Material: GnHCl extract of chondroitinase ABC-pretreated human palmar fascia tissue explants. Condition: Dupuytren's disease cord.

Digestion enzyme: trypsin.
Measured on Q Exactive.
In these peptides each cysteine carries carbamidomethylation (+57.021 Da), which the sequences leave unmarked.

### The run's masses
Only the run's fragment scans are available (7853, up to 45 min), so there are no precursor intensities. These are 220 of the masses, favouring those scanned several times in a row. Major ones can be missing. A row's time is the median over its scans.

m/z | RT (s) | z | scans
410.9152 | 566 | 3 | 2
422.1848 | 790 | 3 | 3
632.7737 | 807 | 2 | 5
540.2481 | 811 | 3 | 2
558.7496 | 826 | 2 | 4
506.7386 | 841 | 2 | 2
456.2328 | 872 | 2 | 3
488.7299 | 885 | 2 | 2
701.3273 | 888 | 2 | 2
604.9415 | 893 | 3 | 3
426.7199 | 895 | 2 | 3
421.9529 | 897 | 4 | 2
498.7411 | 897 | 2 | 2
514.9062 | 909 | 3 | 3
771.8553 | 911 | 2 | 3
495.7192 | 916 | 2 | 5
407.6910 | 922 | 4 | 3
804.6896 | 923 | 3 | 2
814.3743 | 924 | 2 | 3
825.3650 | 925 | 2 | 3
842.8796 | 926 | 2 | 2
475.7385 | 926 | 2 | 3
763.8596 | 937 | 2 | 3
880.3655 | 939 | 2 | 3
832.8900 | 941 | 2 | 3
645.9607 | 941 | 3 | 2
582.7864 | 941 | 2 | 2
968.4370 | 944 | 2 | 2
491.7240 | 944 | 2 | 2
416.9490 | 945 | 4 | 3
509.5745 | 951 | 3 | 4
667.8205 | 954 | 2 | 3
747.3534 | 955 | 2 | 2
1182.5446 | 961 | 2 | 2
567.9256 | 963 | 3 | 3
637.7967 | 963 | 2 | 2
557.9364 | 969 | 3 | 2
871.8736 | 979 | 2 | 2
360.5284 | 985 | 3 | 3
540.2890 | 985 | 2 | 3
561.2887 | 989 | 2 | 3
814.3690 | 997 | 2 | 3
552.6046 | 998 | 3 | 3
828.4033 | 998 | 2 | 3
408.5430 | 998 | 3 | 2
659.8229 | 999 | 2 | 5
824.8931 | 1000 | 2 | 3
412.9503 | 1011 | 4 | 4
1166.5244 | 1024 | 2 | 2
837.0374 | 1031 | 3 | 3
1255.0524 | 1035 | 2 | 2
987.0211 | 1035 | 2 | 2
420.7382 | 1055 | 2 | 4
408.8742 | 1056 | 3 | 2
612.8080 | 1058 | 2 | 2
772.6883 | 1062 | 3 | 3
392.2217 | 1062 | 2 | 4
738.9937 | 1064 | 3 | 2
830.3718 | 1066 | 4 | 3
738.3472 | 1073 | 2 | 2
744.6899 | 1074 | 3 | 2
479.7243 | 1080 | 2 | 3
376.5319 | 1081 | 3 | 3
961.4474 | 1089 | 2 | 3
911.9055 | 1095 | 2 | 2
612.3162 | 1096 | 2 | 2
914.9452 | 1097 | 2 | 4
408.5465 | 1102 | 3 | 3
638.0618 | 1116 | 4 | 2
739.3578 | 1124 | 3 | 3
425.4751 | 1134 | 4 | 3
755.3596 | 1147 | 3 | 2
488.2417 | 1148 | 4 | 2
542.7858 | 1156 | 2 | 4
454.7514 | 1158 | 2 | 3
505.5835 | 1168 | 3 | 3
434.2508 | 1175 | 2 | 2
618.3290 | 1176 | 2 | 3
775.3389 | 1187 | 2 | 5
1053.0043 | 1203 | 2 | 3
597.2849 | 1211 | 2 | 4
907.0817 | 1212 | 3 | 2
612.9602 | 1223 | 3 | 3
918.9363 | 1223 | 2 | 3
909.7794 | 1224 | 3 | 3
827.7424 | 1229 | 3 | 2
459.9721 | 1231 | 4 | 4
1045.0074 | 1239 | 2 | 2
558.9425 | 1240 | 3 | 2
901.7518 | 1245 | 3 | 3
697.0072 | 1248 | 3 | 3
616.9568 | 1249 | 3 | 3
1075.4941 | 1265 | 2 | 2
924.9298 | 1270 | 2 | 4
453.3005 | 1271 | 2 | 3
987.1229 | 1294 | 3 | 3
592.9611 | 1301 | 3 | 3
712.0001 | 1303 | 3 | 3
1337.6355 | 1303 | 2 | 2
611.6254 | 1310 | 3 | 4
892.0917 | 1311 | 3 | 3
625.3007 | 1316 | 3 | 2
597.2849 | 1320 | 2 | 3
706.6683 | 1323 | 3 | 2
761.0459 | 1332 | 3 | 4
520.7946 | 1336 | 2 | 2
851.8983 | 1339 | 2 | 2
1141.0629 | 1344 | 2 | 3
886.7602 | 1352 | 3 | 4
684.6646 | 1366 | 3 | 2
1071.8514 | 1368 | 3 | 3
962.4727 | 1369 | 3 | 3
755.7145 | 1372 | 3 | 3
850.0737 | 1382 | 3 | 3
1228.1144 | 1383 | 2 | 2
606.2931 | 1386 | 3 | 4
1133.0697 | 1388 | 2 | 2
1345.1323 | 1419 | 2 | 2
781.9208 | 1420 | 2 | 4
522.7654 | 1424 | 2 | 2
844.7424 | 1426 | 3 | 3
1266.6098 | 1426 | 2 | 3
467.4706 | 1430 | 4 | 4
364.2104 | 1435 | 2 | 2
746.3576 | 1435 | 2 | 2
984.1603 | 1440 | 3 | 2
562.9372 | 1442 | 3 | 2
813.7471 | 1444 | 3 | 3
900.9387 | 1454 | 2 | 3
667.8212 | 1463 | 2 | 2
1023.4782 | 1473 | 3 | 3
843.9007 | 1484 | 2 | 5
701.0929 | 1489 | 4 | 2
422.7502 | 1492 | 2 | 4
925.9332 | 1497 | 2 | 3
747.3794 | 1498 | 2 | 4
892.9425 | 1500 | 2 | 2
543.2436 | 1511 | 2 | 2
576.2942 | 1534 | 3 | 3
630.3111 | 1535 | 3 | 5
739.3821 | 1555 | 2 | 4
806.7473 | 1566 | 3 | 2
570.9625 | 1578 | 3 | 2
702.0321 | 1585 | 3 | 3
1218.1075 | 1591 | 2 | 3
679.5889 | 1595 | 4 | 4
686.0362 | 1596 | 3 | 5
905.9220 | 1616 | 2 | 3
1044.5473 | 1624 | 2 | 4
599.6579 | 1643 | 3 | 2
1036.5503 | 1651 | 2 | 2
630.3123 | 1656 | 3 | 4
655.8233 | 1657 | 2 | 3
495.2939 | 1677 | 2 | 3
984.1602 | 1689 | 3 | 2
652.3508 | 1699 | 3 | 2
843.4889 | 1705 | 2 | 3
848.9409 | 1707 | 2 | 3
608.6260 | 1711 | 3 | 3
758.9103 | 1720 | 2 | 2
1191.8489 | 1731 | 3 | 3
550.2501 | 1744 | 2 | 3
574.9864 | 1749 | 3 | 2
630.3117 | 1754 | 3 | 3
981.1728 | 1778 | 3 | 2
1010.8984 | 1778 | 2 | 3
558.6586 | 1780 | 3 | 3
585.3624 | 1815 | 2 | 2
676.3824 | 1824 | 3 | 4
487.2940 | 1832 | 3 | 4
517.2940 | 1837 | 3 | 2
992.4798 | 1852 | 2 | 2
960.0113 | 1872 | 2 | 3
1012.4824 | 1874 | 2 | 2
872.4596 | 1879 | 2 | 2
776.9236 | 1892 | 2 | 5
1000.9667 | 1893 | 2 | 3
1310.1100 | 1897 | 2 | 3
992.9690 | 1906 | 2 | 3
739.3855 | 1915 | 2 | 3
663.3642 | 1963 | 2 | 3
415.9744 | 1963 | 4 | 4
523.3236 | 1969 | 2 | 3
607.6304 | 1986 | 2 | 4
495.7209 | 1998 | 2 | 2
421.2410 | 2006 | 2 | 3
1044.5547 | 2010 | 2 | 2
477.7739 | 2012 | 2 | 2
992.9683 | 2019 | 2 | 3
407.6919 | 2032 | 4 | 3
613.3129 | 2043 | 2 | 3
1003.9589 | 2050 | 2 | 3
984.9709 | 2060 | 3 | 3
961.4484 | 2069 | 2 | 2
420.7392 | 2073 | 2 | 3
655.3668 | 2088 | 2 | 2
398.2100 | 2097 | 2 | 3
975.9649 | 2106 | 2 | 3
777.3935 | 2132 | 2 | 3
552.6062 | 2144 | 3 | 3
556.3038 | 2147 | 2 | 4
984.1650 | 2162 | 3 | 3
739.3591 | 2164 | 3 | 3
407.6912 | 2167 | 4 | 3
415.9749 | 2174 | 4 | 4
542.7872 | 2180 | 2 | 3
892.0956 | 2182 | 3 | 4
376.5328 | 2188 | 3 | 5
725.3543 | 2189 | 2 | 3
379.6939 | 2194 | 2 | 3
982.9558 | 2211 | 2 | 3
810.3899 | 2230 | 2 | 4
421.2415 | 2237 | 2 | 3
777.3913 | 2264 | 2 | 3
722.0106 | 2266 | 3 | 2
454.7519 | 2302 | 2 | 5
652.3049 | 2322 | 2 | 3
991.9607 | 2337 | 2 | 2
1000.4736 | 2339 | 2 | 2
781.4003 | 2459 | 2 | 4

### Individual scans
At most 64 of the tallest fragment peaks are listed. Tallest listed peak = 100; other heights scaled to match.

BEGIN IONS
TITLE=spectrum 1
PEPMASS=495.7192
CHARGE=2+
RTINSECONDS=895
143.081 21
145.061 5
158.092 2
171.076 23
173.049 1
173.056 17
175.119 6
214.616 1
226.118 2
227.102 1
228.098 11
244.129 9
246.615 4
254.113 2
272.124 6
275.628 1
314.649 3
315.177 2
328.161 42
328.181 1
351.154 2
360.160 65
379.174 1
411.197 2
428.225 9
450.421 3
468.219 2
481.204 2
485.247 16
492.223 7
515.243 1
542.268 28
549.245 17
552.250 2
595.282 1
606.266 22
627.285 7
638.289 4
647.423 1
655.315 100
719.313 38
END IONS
Peak labels:
175.12,y1 +R
379.17,y3 +GM[+15.9949]
492.22,y4 +P[+15.9949]
549.25,y5 +G
606.27,y6 +G
719.31,y7 +P[+15.9949]
360.16,y7^2+
173.06,b2 +DG
272.12,b3 +V
158.09,y1-17
315.18,y3-64
428.23,y4-64
485.25,y5-64
542.27,y6-64
655.32,y7-64
328.16,y7-64^2+
254.11,b3-18
481.20,b6-18
145.06,a2
244.13,a3
143.08,internal P[+15.9949]G-28
171.08,internal P[+15.9949]G
228.10,internal P[+15.9949]GG
Peptide: DGVP[+15.9949]GGP[+15.9949]GM[+15.9949]R [probable]
Source protein: Collagen alpha-1(III) chain (COL3A1, P02461)

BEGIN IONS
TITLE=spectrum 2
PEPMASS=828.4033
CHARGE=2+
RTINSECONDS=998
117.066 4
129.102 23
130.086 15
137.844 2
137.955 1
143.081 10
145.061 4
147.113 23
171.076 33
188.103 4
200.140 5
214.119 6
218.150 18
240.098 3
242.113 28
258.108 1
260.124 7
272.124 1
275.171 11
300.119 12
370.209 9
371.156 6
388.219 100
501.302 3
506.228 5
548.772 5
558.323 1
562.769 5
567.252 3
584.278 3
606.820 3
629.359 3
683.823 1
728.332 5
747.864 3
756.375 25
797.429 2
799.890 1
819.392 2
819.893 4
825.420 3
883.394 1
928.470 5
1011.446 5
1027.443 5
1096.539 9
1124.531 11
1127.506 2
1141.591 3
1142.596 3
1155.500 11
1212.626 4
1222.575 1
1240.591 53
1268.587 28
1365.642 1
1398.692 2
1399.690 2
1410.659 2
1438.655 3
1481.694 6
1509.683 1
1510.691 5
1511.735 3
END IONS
Peak labels:
147.11,y1 +K
218.15,y2 +A
275.17,y3 +G
388.22,y4 +P[+15.9949]
501.30,y5 +L
558.32,y6 +G
629.36,y7 +A
928.47,y10 +P[+15.9949]GE
1141.59,y12 +GR
1212.63,y13 +A
606.82,y13^2+
1398.69,y15 +GE
1511.74,y16 +P[+15.9949]
756.38,y16^2+
799.89,y17^2+ +S
145.06,b2 +GS
258.11,b3 +P[+15.9949]
728.33,b8
1027.44,b11 +P[+15.9949]GE
1155.50,b13 +AG
1268.59,b14 +L
1438.66,b16 +P[+15.9949]G
1509.68,b17 +A
129.10,y1-18
130.09,y1-17
200.14,y2-18
370.21,y4-18
747.86,y16-17^2+
240.10,b3-18
117.07,a2
1127.51,a13
1240.59,a14
1410.66,a16
1481.69,a17
819.39,precursor-18^2+
819.89,precursor-17^2+
143.08,internal P[+15.9949]G-28
171.08,internal P[+15.9949]G
242.11,internal P[+15.9949]GA
300.12,internal P[+15.9949]GE
371.16,internal P[+15.9949]GEA
584.28,internal P[+15.9949]GEAGR
1142.60,y12 13C
1399.69,y15 13C
Peptide: GSP[+15.9949]GEAGRP[+15.9949]GEAGLP[+15.9949]GAK [favoured]
Source protein: Collagen alpha-1(I) chain (COL1A1, P02452), if the peptide is right

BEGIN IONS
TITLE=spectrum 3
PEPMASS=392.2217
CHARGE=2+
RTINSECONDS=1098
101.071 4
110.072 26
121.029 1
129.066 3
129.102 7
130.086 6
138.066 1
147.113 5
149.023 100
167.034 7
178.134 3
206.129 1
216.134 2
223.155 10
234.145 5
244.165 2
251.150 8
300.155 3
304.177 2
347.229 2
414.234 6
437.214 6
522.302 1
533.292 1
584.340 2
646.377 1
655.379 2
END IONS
Peak labels:
147.11,y1 +K
234.15,y2 +S
347.23,y3 +L
533.29,y5 +AD
646.38,y6 +L
251.15,b2 +HL
437.21,b4 +AD
129.10,y1-18
130.09,y1-17
216.13,y2-18
304.18,b3-18
223.16,a2
300.16,internal LAD
110.07,immonium H
Peptide: HLADLSK [secure]
Source protein: Enolase 1 (ENO1, P00924, Saccharomyces cerevisiae), a common contaminant

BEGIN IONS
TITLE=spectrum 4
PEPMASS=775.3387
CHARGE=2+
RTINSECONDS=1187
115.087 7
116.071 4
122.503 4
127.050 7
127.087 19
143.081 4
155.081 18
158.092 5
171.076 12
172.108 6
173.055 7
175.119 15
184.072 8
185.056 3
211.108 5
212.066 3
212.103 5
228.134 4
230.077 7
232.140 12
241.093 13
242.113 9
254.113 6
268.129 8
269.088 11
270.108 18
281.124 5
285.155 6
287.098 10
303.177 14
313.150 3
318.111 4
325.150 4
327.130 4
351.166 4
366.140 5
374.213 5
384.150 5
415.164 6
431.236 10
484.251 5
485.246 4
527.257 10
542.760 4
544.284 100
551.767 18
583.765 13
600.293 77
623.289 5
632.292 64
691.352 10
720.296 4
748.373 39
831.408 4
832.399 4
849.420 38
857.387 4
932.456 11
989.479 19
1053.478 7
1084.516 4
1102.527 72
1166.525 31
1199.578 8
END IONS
Peak labels:
175.12,y1 +R
232.14,y2 +G
303.18,y3 +A
374.21,y4 +A
431.24,y5 +G
544.28,y6 +P[+15.9949]
691.35,y7 +F
748.37,y8 +G
849.42,y9 +T
1053.48,y11 +GM[+15.9949]
1166.53,y12 +P[+15.9949]
583.77,y12^2+
632.29,y13^2+ +P
173.06,b2 +GD
230.08,b3 +G
287.10,b4 +G
384.15,b5 +P
158.09,y1-17
527.26,y6-17
831.41,y9-18
832.40,y9-17
932.46,y10-64
989.48,y11-64
1102.53,y12-64
551.77,y12-64^2+
1199.58,y13-64
600.29,y13-64^2+
623.29,y13-18^2+
212.07,b3-18
269.09,b4-18
366.14,b5-18
115.09,internal AA-28
127.09,internal GP-28
143.08,internal AA
155.08,internal GP
171.08,internal P[+15.9949]G
211.11,internal PP[+15.9949]
212.10,internal GGP
242.11,internal P[+15.9949]GA
268.13,internal GPP[+15.9949]
313.15,internal P[+15.9949]GAA
318.11,internal P[+15.9949]GM[+15.9949]
325.15,internal GGPP[+15.9949]
327.13,internal DGGP
415.16,internal PP[+15.9949]GM[+15.9949]
Peptide: GDGGPP[+15.9949]GM[+15.9949]TGFP[+15.9949]GAAGR [probable]
Source protein: Collagen alpha-2(I) chain (COL1A2, P08123)

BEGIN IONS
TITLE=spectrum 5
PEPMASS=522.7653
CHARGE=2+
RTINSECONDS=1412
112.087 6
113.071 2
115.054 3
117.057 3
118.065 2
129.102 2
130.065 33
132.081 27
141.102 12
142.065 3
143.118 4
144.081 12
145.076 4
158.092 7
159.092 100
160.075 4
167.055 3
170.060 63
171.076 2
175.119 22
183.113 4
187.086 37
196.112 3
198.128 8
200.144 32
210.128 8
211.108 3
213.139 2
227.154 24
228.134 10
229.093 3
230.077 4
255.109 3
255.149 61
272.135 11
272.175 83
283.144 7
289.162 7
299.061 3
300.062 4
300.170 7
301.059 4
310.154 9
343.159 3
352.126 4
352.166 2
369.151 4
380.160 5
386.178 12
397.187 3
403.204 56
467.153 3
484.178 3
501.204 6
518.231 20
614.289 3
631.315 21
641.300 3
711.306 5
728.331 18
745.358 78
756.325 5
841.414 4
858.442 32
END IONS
Peak labels:
175.12,y1 +R
289.16,y2 +N
403.20,y3 +N
518.23,y4 +D
631.32,y5 +L
745.36,y6 +N
858.44,y7 +I
300.17,b2 +WI
158.09,y1-17
272.14,y2-17
386.18,y3-17
501.20,y4-17
614.29,y5-17
728.33,y6-17
841.41,y7-17
397.19,b3-17
272.18,a2
228.13,internal IN
229.09,internal NN
230.08,internal DN
343.16,internal NLD
112.09,immonium R-17
159.09,immonium W
Peptide: WINLDNNR [secure]
Source protein: Prolargin (PRELP, P51888)

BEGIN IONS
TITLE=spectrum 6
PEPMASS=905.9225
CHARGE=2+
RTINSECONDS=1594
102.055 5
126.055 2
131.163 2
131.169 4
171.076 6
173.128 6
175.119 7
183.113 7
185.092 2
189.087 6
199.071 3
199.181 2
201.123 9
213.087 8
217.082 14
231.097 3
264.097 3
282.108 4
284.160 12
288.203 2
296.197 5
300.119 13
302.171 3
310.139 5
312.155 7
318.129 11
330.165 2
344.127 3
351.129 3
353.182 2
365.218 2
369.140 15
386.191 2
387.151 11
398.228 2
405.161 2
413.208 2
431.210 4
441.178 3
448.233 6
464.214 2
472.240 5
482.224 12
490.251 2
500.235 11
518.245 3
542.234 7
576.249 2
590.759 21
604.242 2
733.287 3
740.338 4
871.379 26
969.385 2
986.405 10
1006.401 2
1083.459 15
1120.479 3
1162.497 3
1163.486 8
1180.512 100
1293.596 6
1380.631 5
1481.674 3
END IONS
Peak labels:
175.12,y1 +R
288.20,y2 +L
448.23,y3 +C
740.34,y5 +YE
871.38,y6 +M
986.41,y7 +D
1083.46,y8 +P
542.23,y8^2+
1180.51,y9 +P
590.76,y9^2+
1293.60,y10 +L
1380.63,y11 +S
1481.67,y12 +T
201.12,b2 +IS
330.17,b3 +E
431.21,b4 +T
518.25,b5 +S
969.39,y7-17
1162.50,y9-18
1163.49,y9-17
183.11,b2-18
312.16,b3-18
500.24,b5-18
173.13,a2
302.17,a3
490.25,a5
171.08,internal TS-18
185.09,internal PD-28
189.09,internal TS
199.07,internal SE-18
213.09,internal PD
217.08,internal SE
231.10,internal ET
300.12,internal SET-18
310.14,internal PPD
318.13,internal SET
344.13,internal PDM
405.16,internal SETS
441.18,internal PPDM
604.24,internal PPDMY
733.29,internal PPDMYE
102.06,immonium E
Peptide: ISETSLPPDMYECLR [secure]
Source protein: Lumican (LUM, P51884)

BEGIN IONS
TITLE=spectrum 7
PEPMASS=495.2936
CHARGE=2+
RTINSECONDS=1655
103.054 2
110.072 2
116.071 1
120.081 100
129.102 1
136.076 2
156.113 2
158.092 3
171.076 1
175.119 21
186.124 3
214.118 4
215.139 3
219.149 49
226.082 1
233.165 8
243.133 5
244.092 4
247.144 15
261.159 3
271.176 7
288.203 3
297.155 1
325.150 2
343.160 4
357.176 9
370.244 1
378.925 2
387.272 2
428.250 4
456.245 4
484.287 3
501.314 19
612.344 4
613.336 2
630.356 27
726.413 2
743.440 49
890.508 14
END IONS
Peak labels:
175.12,y1 +R
288.20,y2 +I
387.27,y3 +V
501.31,y4 +N
630.36,y5 +E
743.44,y6 +L
890.51,y7 +F
247.14,b2 +VF
158.09,y1-17
271.18,y2-17
370.24,y3-17
484.29,y4-17
612.34,y5-18
613.34,y5-17
726.41,y6-17
219.15,a2
186.12,internal NV-28
214.12,internal NV
215.14,internal LE-28
226.08,internal EN-18
233.17,internal FL-28
243.13,internal LE
244.09,internal EN
261.16,internal FL
325.15,internal ENV-18
343.16,internal ENV
357.18,internal LEN
456.25,internal LENV
120.08,immonium F
Peptide: VFLENVIR [secure]
Source protein: Histone H4 (H4C1, P62805)

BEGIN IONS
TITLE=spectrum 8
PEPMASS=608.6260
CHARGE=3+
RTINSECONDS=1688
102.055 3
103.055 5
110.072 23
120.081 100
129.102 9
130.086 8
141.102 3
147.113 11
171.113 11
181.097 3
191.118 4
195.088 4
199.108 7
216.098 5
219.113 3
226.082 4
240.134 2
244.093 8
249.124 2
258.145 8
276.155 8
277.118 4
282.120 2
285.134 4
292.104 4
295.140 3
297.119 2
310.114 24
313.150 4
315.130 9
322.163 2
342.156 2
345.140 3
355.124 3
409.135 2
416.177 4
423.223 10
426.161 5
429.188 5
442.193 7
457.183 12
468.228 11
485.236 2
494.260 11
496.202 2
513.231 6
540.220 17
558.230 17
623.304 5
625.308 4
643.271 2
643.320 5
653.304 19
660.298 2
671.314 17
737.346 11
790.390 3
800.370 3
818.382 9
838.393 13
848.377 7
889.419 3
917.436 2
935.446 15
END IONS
Peak labels:
147.11,y1 +K
276.16,y2 +E
423.22,y3 +F
494.26,y4 +A
623.30,y5 +E
737.35,y6 +N
838.39,y7 +T
935.45,y8 +P
468.23,y8^2+
310.11,b3 +DGH
457.18,b4 +F
558.23,b5 +T
671.31,b6 +L
818.38,b7 +F
889.42,b8 +A
129.10,y1-18
130.09,y1-17
258.15,y2-18
917.44,y8-18
625.31,y11-17^2+
292.10,b3-18
540.22,b5-18
653.30,b6-18
800.37,b7-18
282.12,a3
429.19,a4
643.32,a6
790.39,a7
171.11,internal PT-28
181.10,internal PT-18
191.12,internal FA-28
195.09,internal GH
199.11,internal PT
216.10,internal TN
219.11,internal FA
226.08,internal NE-18
244.09,internal NE
249.12,internal FT
277.12,internal FE
285.13,internal HF
295.14,internal PTN-18
297.12,internal NEA-18
313.15,internal PTN
315.13,internal NEA
342.16,internal GHF
345.14,internal TNE
416.18,internal TNEA
442.19,internal PTNE
513.23,internal PTNEA
660.30,internal PTNEAF
102.06,immonium E
110.07,immonium H
120.08,immonium F
Peptide: DGHFTLFAPTNEAFEK [secure]
Source protein: Periostin (POSTN, Q15063)

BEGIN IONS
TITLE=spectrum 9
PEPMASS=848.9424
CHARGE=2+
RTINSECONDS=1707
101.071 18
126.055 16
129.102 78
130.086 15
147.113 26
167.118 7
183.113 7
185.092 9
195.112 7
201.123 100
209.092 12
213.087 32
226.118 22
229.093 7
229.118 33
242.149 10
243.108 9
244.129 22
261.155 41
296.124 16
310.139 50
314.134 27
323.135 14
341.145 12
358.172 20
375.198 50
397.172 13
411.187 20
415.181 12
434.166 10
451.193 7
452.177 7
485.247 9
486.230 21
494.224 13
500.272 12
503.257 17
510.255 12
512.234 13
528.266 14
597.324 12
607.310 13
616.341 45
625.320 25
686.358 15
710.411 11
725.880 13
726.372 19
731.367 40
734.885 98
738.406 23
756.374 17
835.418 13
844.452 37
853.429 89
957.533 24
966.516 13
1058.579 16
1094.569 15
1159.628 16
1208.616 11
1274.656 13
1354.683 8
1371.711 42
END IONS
Peak labels:
147.11,y1 +K
261.16,y2 +N
375.20,y3 +N
503.26,y4 +Q
616.34,y5 +L
731.37,y6 +D
844.45,y7 +L
957.53,y8 +L
1058.58,y9 +T
1159.63,y10 +T
1274.66,y11 +D
1371.71,y12 +P
686.36,y12^2+
734.89,y13^2+ +P
229.12,b2 +DL
853.43,b8
966.52,b9 +L
129.10,y1-18
130.09,y1-17
244.13,y2-17
358.17,y3-17
485.25,y4-18
486.23,y4-17
1354.68,y12-17
725.88,y13-18^2+
726.37,y13-17^2+
835.42,b8-18
201.12,a2
167.12,internal PP-28
185.09,internal PD-28
195.11,internal PP
213.09,internal PD
229.09,internal NN
242.15,internal LQ
243.11,internal QN
296.12,internal PDT-18
310.14,internal PPD
314.13,internal PDT
411.19,internal PPDT
415.18,internal PDTT
512.23,internal PPDTT
528.27,internal PDTTL
625.32,internal PPDTTL
101.07,immonium Q
Peptide: DLPPDTTLLDLQNNK [secure]
Source protein: Decorin (DCN, P07585)

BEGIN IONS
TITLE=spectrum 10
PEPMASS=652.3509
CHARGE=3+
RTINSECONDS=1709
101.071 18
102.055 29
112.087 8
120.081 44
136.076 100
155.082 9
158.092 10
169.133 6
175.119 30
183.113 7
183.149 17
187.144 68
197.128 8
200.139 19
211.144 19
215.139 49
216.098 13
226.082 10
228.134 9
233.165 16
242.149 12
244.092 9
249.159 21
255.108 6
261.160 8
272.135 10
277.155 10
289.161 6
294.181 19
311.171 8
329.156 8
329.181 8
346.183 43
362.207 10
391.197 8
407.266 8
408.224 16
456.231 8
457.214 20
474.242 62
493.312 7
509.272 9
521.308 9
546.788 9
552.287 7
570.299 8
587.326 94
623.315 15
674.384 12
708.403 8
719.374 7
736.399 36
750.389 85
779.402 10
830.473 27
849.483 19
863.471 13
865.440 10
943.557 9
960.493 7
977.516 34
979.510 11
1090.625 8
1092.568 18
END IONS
Peak labels:
175.12,y1 +R
289.16,y2 +N
346.18,y3 +G
474.24,y4 +Q
587.33,y5 +L
750.39,y6 +Y
863.47,y7 +L
977.52,y8 +N
211.14,b2 +IP
407.27,b4 +PV
521.31,b5 +N
736.40,b7 +TN
849.48,b8 +L
1092.57,b10 +EN
158.09,y1-17
272.14,y2-17
329.16,y3-17
456.23,y4-18
457.21,y4-17
570.30,y5-17
960.49,y8-17
719.37,b7-17
183.15,a2
493.31,a5
708.40,a7
169.13,internal PV-28
197.13,internal PV
200.14,internal NL-28
216.10,internal NT
226.08,internal EN-18
228.13,internal NL
242.15,internal LQ
244.09,internal EN
249.16,internal LY-28
277.16,internal LY
294.18,internal PPV
311.17,internal PVN
329.18,internal TNL
391.20,internal NLY
408.22,internal PPVN
509.27,internal PPVNT
623.32,internal PPVNTN
101.07,immonium Q
102.06,immonium E
112.09,immonium R-17
136.08,immonium Y
Peptide: IPPVNTNLENLYLQGNR [secure]
Source protein: Fibromodulin (FMOD, Q06828)

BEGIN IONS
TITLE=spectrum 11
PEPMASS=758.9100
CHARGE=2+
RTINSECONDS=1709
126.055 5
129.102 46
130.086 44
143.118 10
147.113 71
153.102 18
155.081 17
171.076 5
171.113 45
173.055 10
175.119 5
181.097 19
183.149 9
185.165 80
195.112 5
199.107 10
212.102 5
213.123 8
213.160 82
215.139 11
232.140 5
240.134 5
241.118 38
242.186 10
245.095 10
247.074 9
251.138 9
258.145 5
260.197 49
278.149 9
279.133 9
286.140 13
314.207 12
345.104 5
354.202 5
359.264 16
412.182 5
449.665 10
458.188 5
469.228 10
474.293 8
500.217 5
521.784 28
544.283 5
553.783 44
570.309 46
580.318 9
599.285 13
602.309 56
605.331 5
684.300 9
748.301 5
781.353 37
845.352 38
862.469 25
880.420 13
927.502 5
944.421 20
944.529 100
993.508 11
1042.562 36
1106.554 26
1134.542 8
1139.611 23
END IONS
Peak labels:
147.11,y1 +K
260.20,y2 +L
359.26,y3 +V
474.29,y4 +D
605.33,y5 +M
862.47,y8 +GTV
1106.55,y10 +PM[+15.9949]
553.78,y10^2+
602.31,y11^2+ +P
213.16,b2 +VL
314.21,b3 +T
129.10,y1-18
130.09,y1-17
242.19,y2-18
1042.56,y10-64
521.78,y10-64^2+
1139.61,y11-64
570.31,y11-64^2+
185.17,a2
240.13,internal GTV-18
258.15,internal GTV
500.22,internal PPM[+15.9949]GT
599.29,internal PPM[+15.9949]GTV
Peptide: VLTPPM[+15.9949]GTVMDVLK [secure]
Source protein: Transforming growth factor-beta-induced protein ig-h3 (TGFBI, Q15582)

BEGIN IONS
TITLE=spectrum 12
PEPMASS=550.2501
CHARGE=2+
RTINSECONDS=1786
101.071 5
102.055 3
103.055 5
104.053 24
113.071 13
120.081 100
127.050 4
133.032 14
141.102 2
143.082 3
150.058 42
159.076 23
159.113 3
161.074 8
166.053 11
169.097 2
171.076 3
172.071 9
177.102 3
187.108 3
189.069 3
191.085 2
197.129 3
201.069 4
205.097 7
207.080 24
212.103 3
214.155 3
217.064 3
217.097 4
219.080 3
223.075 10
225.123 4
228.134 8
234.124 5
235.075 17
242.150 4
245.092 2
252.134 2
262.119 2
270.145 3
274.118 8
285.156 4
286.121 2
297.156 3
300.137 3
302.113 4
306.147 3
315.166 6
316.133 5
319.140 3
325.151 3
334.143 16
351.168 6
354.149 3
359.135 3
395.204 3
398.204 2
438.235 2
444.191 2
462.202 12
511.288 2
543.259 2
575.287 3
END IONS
Peak labels:
150.06,y1 +M
207.08,y2 +G
354.15,y3 +F
235.08,b2 +M[+15.9949]S
334.14,b3 +V
462.20,b4 +Q
575.29,b5 +L
189.07,y2-18
171.08,b2-64
217.06,b2-18
270.15,b3-64
316.13,b3-18
398.20,b4-64
444.19,b4-18
511.29,b5-64
306.15,a3
159.11,internal SV-28
169.10,internal SV-18
172.07,internal GN
177.10,internal FG-28
187.11,internal SV
205.10,internal FG
214.16,internal QL-28
228.13,internal VQ
234.12,internal NF-28
242.15,internal QL
262.12,internal NF
285.16,internal LGN
297.16,internal SVQ-18
315.17,internal SVQ
319.14,internal GNF
101.07,immonium Q
104.05,immonium M
120.08,immonium F
Peptide: M[+15.9949]SVQLGNFGM [secure]
Source protein: Asporin (ASPN, Q9BXN1)

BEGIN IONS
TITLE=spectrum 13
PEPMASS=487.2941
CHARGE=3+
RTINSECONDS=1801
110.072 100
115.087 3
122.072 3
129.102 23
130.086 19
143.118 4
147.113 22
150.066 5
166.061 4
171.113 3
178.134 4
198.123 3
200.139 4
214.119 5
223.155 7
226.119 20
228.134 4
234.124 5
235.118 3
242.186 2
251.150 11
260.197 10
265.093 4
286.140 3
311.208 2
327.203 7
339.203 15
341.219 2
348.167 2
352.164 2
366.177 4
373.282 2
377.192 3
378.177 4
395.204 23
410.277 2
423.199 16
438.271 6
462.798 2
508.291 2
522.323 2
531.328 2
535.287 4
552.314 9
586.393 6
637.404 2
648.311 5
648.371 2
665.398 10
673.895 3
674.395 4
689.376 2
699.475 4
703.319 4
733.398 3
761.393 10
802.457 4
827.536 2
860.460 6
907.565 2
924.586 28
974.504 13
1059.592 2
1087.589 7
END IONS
Peak labels:
147.11,y1 +K
260.20,y2 +L
373.28,y3 +L
586.39,y5 +VN
699.48,y6 +I
827.54,y7 +Q
924.59,y8 +P
462.80,y8^2+
531.33,y9^2+ +H
673.90,y12^2+ +GDL
171.11,b2 +IG
286.14,b3 +D
761.39,b7
1087.59,b10 +IVN
129.10,y1-18
130.09,y1-17
242.19,y2-18
907.57,y8-17
648.37,b12-18^2+
143.12,a2
733.40,a7
1059.59,a10
198.12,internal PQ-28
200.14,internal NL-28
214.12,internal VN
223.16,internal LH-28
226.12,internal PQ
228.13,internal NL
235.12,internal HP
251.15,internal LH
327.20,internal IVN
339.20,internal PQI
341.22,internal QIV
366.18,internal DLH
423.20,internal GDLH
438.27,internal PQIV
552.31,internal PQIVN
665.40,internal PQIVNL
110.07,immonium H
674.40,y12^2+ 13C
Peptide: IGDLHPQIVNLLK [secure]
Source protein: Collagen alpha-3(VI) chain (COL6A3, P12111)

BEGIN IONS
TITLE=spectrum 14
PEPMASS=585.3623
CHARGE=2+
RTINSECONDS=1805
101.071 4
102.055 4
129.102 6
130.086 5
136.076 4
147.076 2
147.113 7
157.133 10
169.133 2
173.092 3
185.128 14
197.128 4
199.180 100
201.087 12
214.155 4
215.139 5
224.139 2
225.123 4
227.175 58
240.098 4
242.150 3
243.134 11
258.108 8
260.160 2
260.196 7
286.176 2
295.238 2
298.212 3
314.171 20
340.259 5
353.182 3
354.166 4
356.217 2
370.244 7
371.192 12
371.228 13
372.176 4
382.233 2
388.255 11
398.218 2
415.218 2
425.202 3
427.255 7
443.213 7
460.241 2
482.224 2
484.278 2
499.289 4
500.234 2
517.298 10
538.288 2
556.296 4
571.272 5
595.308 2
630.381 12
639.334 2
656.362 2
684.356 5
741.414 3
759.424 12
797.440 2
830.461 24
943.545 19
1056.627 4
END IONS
Peak labels:
147.11,y1 +K
260.20,y2 +L
388.26,y3 +Q
517.30,y4 +E
630.38,y5 +L
759.42,y6 +E
830.46,y7 +A
943.55,y8 +L
1056.63,y9 +L
227.18,b2 +IL
340.26,b3 +L
129.10,y1-18
130.09,y1-17
370.24,y3-18
371.23,y3-17
499.29,y4-18
741.41,y6-18
199.18,a2
157.13,internal LA-28
173.09,internal AE-28
185.13,internal LA
201.09,internal AE
214.16,internal QL-28
215.14,internal EL-28
225.12,internal EL-18
240.10,internal EQ-18
242.15,internal QL
243.13,internal EL
258.11,internal EQ
298.21,internal LLA
314.17,internal LAE
353.18,internal LEQ-18
354.17,internal ELE-18
371.19,internal LEQ
372.18,internal ELE
427.26,internal LLAE
443.21,internal AELE
484.28,internal LEQL
500.23,internal ELEQ
101.07,immonium Q
102.06,immonium E
Peptide: ILLAELEQLK [secure]
Source protein: Vimentin (VIM, P08670)

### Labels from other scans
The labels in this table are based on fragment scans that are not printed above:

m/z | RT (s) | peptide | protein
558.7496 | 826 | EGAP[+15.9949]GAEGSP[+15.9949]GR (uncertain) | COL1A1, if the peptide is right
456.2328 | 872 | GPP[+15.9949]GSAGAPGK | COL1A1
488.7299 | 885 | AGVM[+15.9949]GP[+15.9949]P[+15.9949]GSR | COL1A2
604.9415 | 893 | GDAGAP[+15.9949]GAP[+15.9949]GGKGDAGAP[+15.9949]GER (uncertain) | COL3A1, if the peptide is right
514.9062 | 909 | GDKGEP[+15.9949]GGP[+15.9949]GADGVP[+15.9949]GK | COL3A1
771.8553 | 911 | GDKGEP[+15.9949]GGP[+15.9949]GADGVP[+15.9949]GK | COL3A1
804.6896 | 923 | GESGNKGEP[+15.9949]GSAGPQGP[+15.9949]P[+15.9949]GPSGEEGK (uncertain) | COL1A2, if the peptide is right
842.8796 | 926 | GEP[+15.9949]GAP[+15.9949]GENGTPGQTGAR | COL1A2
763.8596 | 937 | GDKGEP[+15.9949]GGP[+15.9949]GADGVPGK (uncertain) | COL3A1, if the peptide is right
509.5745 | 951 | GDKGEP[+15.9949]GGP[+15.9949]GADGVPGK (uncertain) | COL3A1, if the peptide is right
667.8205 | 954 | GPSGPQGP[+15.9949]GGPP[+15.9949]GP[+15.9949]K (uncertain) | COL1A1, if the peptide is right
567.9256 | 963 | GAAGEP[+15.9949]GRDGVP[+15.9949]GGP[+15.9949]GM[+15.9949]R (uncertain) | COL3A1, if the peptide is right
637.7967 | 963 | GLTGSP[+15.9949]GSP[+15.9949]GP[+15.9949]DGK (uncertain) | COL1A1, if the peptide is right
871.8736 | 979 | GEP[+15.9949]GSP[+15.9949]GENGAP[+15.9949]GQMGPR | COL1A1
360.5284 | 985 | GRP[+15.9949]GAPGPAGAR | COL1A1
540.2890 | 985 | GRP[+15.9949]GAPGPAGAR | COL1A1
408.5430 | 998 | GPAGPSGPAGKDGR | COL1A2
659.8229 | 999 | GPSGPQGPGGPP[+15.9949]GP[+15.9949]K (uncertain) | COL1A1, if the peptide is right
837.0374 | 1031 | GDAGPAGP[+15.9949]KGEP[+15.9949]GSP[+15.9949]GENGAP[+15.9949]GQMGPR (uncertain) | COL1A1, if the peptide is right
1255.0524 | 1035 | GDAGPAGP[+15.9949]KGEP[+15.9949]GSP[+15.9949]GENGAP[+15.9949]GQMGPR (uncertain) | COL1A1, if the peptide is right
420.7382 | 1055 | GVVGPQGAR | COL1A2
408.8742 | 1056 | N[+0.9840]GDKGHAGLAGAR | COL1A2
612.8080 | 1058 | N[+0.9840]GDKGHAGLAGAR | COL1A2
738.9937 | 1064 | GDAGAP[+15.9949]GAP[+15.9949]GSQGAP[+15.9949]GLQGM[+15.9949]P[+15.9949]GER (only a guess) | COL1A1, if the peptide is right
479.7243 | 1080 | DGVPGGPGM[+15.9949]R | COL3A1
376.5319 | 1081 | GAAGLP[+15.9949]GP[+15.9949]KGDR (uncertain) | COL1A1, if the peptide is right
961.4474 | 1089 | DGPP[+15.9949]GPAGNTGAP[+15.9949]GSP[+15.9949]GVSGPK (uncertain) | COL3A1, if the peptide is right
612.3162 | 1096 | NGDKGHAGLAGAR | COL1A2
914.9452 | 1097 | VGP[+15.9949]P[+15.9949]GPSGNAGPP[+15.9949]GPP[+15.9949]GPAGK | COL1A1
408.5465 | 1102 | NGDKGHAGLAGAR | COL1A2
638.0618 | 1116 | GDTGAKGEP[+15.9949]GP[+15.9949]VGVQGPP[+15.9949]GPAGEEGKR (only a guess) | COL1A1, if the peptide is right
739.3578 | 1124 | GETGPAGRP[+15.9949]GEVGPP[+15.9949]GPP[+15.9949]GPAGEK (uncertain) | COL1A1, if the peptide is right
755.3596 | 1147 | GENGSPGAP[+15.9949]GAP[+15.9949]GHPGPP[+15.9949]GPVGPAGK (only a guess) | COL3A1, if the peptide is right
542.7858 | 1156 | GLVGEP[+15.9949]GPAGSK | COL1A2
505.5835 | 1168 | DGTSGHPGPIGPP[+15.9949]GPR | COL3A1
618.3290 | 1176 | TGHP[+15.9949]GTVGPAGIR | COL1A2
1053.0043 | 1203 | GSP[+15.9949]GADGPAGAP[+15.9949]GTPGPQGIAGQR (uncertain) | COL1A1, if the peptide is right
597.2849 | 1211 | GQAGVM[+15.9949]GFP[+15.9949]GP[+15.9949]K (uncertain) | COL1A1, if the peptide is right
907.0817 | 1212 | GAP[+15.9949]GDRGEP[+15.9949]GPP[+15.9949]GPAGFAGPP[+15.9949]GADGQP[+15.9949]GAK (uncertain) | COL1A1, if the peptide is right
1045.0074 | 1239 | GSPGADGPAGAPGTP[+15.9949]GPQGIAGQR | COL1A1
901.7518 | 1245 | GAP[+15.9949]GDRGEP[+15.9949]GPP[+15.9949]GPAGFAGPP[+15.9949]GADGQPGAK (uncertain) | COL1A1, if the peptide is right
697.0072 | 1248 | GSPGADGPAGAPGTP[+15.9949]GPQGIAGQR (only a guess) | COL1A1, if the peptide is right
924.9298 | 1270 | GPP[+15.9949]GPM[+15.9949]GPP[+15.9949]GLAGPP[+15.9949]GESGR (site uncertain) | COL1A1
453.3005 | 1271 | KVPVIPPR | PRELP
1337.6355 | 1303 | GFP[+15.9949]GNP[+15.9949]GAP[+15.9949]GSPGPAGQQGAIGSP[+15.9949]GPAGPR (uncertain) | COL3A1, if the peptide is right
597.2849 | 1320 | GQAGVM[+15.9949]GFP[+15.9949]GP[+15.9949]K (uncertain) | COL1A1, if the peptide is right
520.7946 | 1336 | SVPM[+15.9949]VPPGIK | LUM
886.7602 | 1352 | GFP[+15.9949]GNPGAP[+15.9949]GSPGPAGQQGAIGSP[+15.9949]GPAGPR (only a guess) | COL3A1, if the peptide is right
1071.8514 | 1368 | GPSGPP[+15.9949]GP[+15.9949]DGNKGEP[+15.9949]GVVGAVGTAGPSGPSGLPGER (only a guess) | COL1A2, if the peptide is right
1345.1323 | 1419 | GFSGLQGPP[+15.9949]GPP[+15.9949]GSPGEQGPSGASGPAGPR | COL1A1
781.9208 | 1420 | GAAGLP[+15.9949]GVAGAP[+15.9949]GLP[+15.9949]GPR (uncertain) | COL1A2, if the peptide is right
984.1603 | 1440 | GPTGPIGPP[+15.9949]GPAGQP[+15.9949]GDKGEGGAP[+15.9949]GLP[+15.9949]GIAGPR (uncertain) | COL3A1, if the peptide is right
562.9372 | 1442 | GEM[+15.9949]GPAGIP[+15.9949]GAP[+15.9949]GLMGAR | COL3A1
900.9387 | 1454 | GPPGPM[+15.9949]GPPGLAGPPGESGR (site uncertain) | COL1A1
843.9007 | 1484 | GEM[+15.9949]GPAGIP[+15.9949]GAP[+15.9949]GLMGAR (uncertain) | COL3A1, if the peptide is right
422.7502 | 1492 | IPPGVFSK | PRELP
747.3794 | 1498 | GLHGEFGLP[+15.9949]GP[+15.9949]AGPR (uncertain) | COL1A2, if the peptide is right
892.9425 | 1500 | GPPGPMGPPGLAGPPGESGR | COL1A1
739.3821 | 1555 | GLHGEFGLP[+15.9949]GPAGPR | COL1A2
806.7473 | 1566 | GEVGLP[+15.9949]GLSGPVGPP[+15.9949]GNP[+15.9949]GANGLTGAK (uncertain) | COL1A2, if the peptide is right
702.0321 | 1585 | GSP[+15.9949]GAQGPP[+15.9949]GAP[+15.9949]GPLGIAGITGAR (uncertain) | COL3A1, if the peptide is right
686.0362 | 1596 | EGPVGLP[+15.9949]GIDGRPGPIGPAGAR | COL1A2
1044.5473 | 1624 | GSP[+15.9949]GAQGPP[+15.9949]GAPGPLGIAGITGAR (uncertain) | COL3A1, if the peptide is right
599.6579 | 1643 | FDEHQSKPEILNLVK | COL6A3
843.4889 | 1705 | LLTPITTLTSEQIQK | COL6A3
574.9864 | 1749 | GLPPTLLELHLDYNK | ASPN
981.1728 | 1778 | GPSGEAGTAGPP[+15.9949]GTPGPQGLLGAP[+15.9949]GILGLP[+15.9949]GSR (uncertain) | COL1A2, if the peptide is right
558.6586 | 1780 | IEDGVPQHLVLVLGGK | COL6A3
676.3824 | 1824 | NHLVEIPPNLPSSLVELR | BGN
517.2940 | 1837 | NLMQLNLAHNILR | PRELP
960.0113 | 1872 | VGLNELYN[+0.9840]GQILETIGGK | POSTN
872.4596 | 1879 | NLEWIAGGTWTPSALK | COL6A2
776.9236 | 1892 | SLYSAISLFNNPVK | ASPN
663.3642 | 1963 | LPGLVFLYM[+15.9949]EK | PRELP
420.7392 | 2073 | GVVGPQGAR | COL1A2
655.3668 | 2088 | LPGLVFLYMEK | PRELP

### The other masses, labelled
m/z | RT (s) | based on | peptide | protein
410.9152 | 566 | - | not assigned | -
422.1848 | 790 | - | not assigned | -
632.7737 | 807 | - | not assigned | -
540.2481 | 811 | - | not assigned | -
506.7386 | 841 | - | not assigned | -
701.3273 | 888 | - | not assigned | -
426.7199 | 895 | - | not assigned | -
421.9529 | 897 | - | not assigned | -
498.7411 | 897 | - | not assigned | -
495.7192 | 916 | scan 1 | DGVP[+15.9949]GGP[+15.9949]GM[+15.9949]R | COL3A1
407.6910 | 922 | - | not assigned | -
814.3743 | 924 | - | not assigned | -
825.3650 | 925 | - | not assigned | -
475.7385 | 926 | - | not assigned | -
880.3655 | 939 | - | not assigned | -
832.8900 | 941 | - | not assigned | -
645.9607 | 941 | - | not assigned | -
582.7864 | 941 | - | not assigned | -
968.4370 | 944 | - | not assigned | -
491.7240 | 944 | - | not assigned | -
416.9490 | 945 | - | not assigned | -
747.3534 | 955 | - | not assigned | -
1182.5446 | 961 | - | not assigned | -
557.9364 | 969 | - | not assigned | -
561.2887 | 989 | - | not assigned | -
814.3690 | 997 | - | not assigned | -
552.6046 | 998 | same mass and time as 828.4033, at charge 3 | GSP[+15.9949]GEAGRP[+15.9949]GEAGLP[+15.9949]GAK (uncertain) | COL1A1, if the peptide is right
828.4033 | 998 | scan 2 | GSP[+15.9949]GEAGRP[+15.9949]GEAGLP[+15.9949]GAK (uncertain) | COL1A1, if the peptide is right
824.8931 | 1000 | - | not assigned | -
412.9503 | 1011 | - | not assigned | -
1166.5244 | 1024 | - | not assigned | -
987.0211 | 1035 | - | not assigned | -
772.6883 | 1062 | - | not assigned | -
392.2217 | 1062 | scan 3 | HLADLSK | ENO1 of Saccharomyces cerevisiae, a contaminant
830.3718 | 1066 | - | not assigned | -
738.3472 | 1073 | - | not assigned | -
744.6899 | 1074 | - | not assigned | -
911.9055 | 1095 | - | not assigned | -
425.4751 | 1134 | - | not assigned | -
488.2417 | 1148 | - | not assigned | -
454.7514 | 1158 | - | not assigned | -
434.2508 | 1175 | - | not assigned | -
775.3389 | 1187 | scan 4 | GDGGPP[+15.9949]GM[+15.9949]TGFP[+15.9949]GAAGR | COL1A2
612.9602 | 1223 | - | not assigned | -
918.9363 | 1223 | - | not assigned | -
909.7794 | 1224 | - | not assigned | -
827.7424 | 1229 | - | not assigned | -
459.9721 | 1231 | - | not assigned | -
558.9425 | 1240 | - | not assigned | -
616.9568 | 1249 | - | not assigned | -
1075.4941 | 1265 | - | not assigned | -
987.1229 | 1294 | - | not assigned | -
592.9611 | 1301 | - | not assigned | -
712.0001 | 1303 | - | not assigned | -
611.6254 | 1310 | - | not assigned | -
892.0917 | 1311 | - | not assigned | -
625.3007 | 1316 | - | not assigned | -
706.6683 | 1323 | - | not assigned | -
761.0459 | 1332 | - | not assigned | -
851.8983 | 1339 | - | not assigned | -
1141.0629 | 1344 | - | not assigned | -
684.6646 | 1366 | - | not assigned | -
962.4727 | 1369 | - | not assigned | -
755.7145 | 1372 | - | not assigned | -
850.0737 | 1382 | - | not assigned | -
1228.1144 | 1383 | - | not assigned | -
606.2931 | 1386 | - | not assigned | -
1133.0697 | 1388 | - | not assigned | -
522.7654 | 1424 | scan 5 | WINLDNNR | PRELP
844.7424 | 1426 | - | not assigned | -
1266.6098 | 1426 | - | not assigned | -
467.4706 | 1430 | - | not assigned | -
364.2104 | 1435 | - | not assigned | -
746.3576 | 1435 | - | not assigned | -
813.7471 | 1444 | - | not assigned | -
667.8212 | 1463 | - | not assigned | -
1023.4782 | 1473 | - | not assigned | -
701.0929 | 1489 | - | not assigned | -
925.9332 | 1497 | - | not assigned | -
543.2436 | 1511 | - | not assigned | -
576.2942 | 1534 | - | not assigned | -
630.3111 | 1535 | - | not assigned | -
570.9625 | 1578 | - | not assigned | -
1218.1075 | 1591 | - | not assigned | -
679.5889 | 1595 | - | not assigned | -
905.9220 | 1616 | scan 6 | ISETSLPPDMYECLR | LUM
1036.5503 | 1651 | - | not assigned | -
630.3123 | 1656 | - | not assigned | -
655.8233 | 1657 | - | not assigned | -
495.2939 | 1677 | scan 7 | VFLENVIR | H4C1
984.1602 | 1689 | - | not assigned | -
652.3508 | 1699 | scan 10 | IPPVNTNLENLYLQGNR | FMOD
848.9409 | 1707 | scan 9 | DLPPDTTLLDLQNNK | DCN
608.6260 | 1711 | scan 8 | DGHFTLFAPTNEAFEK | POSTN
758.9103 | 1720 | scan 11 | VLTPPM[+15.9949]GTVMDVLK | TGFBI
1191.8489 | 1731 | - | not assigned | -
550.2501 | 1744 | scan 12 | M[+15.9949]SVQLGNFGM | ASPN
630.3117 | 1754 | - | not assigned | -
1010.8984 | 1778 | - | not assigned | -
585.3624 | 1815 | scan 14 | ILLAELEQLK | VIM
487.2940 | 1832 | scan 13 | IGDLHPQIVNLLK | COL6A3
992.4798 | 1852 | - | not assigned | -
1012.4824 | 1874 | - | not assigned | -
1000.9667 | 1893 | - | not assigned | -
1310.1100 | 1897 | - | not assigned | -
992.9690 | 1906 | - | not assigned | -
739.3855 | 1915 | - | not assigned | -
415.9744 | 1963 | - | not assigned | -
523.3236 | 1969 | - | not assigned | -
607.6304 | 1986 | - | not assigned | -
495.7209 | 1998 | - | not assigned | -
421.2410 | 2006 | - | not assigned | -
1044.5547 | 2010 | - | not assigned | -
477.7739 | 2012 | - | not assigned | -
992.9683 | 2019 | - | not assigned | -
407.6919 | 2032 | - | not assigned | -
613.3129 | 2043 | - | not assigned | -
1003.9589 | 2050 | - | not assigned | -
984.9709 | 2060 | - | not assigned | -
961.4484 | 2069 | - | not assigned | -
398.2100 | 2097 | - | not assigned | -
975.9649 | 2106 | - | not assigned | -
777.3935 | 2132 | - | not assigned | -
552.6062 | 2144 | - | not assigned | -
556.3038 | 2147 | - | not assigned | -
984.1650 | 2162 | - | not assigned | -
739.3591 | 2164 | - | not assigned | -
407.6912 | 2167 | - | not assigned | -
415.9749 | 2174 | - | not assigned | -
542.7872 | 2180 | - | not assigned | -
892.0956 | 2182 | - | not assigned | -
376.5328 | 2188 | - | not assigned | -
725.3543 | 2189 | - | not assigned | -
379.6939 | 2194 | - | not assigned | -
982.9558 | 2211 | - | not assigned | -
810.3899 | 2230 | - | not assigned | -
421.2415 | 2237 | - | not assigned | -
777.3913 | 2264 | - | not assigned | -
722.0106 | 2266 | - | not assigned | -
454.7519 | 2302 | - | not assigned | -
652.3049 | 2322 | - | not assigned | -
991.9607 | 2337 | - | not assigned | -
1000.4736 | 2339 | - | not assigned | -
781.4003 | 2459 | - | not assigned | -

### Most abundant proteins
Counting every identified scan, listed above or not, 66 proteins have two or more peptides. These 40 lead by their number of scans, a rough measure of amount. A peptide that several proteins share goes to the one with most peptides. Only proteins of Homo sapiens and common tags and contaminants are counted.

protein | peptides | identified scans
Collagen alpha-1(I) chain (COL1A1, P02452) | 66 | 610
Collagen alpha-2(I) chain (COL1A2, P08123) | 65 | 594
Collagen alpha-1(III) chain (COL3A1, P02461) | 58 | 313
Collagen alpha-3(VI) chain (COL6A3, P12111) | 107 | 165
Collagen alpha-1(XII) chain (COL12A1, Q99715) | 57 | 71
Periostin (POSTN, Q15063) | 37 | 70
Collagen alpha-1(XIV) chain (COL14A1, Q05707) | 43 | 58
Prolargin (PRELP, P51888) | 16 | 58
Collagen alpha-1(VI) chain (COL6A1, P12109) | 22 | 44
Asporin (ASPN, Q9BXN1) | 19 | 42
Tenascin (TNC, P24821) | 32 | 37
Collagen alpha-2(VI) chain (COL6A2, P12110) | 24 | 37
Fibrillin-1 (FBN1, P35555) | 32 | 36
Decorin (DCN, P07585) | 18 | 35
Lumican (LUM, P51884) | 13 | 34
Biglycan (BGN, P21810) | 15 | 33
Actin, cytoplasmic 2 (ACTG1, P63261) | 21 | 32
Vimentin (VIM, P08670) | 21 | 25
Transforming growth factor-beta-induced protein ig-h3 (TGFBI, Q15582) | 17 | 24
Enolase 1 (ENO1, P00924, Saccharomyces cerevisiae), a common contaminant | 15 | 21
Collagen alpha-1(V) chain (COL5A1, P20908) | 14 | 21
Collagen alpha-2(V) chain (COL5A2, P05997) | 15 | 19
Cartilage intermediate layer protein 2 (CILP2, Q8IUL8) | 15 | 19
Fibromodulin (FMOD, Q06828) | 9 | 19
Histone H4 (H4C1, P62805) | 5 | 14
Annexin A2 (ANXA2, P07355) | 12 | 13
Keratin, type II cytoskeletal 1 (KRT1, P04264), a common contaminant | 11 | 11
Dermatopontin (DPT, Q07507) | 7 | 11
Histone H2B type 1-D (H2BC5, P58876) (or a close relative) | 6 | 11
Tubulin alpha-1A chain (TUBA1A, Q71U36) (or a close relative) | 8 | 8
Tubulin beta chain (TUBB, P07437) | 8 | 8
Collagen alpha-1(XI) chain (COL11A1, P12107) | 7 | 8
Mimecan (OGN, P20774) | 6 | 8
Cartilage oligomeric matrix protein (COMP, P49747) | 6 | 7
Prelamin-A/C (LMNA, P02545) | 6 | 6
Annexin A5 (ANXA5, P08758) | 6 | 6
Gelsolin (GSN, P06396) | 5 | 5
Glyceraldehyde-3-phosphate dehydrogenase (GAPDH, P04406) | 5 | 5
Keratin, type I cytoskeletal 10 (KRT10, P13645), a common contaminant | 5 | 5
ATP synthase F(1) complex subunit alpha, mitochondrial (ATP5F1A, P25705) | 5 | 5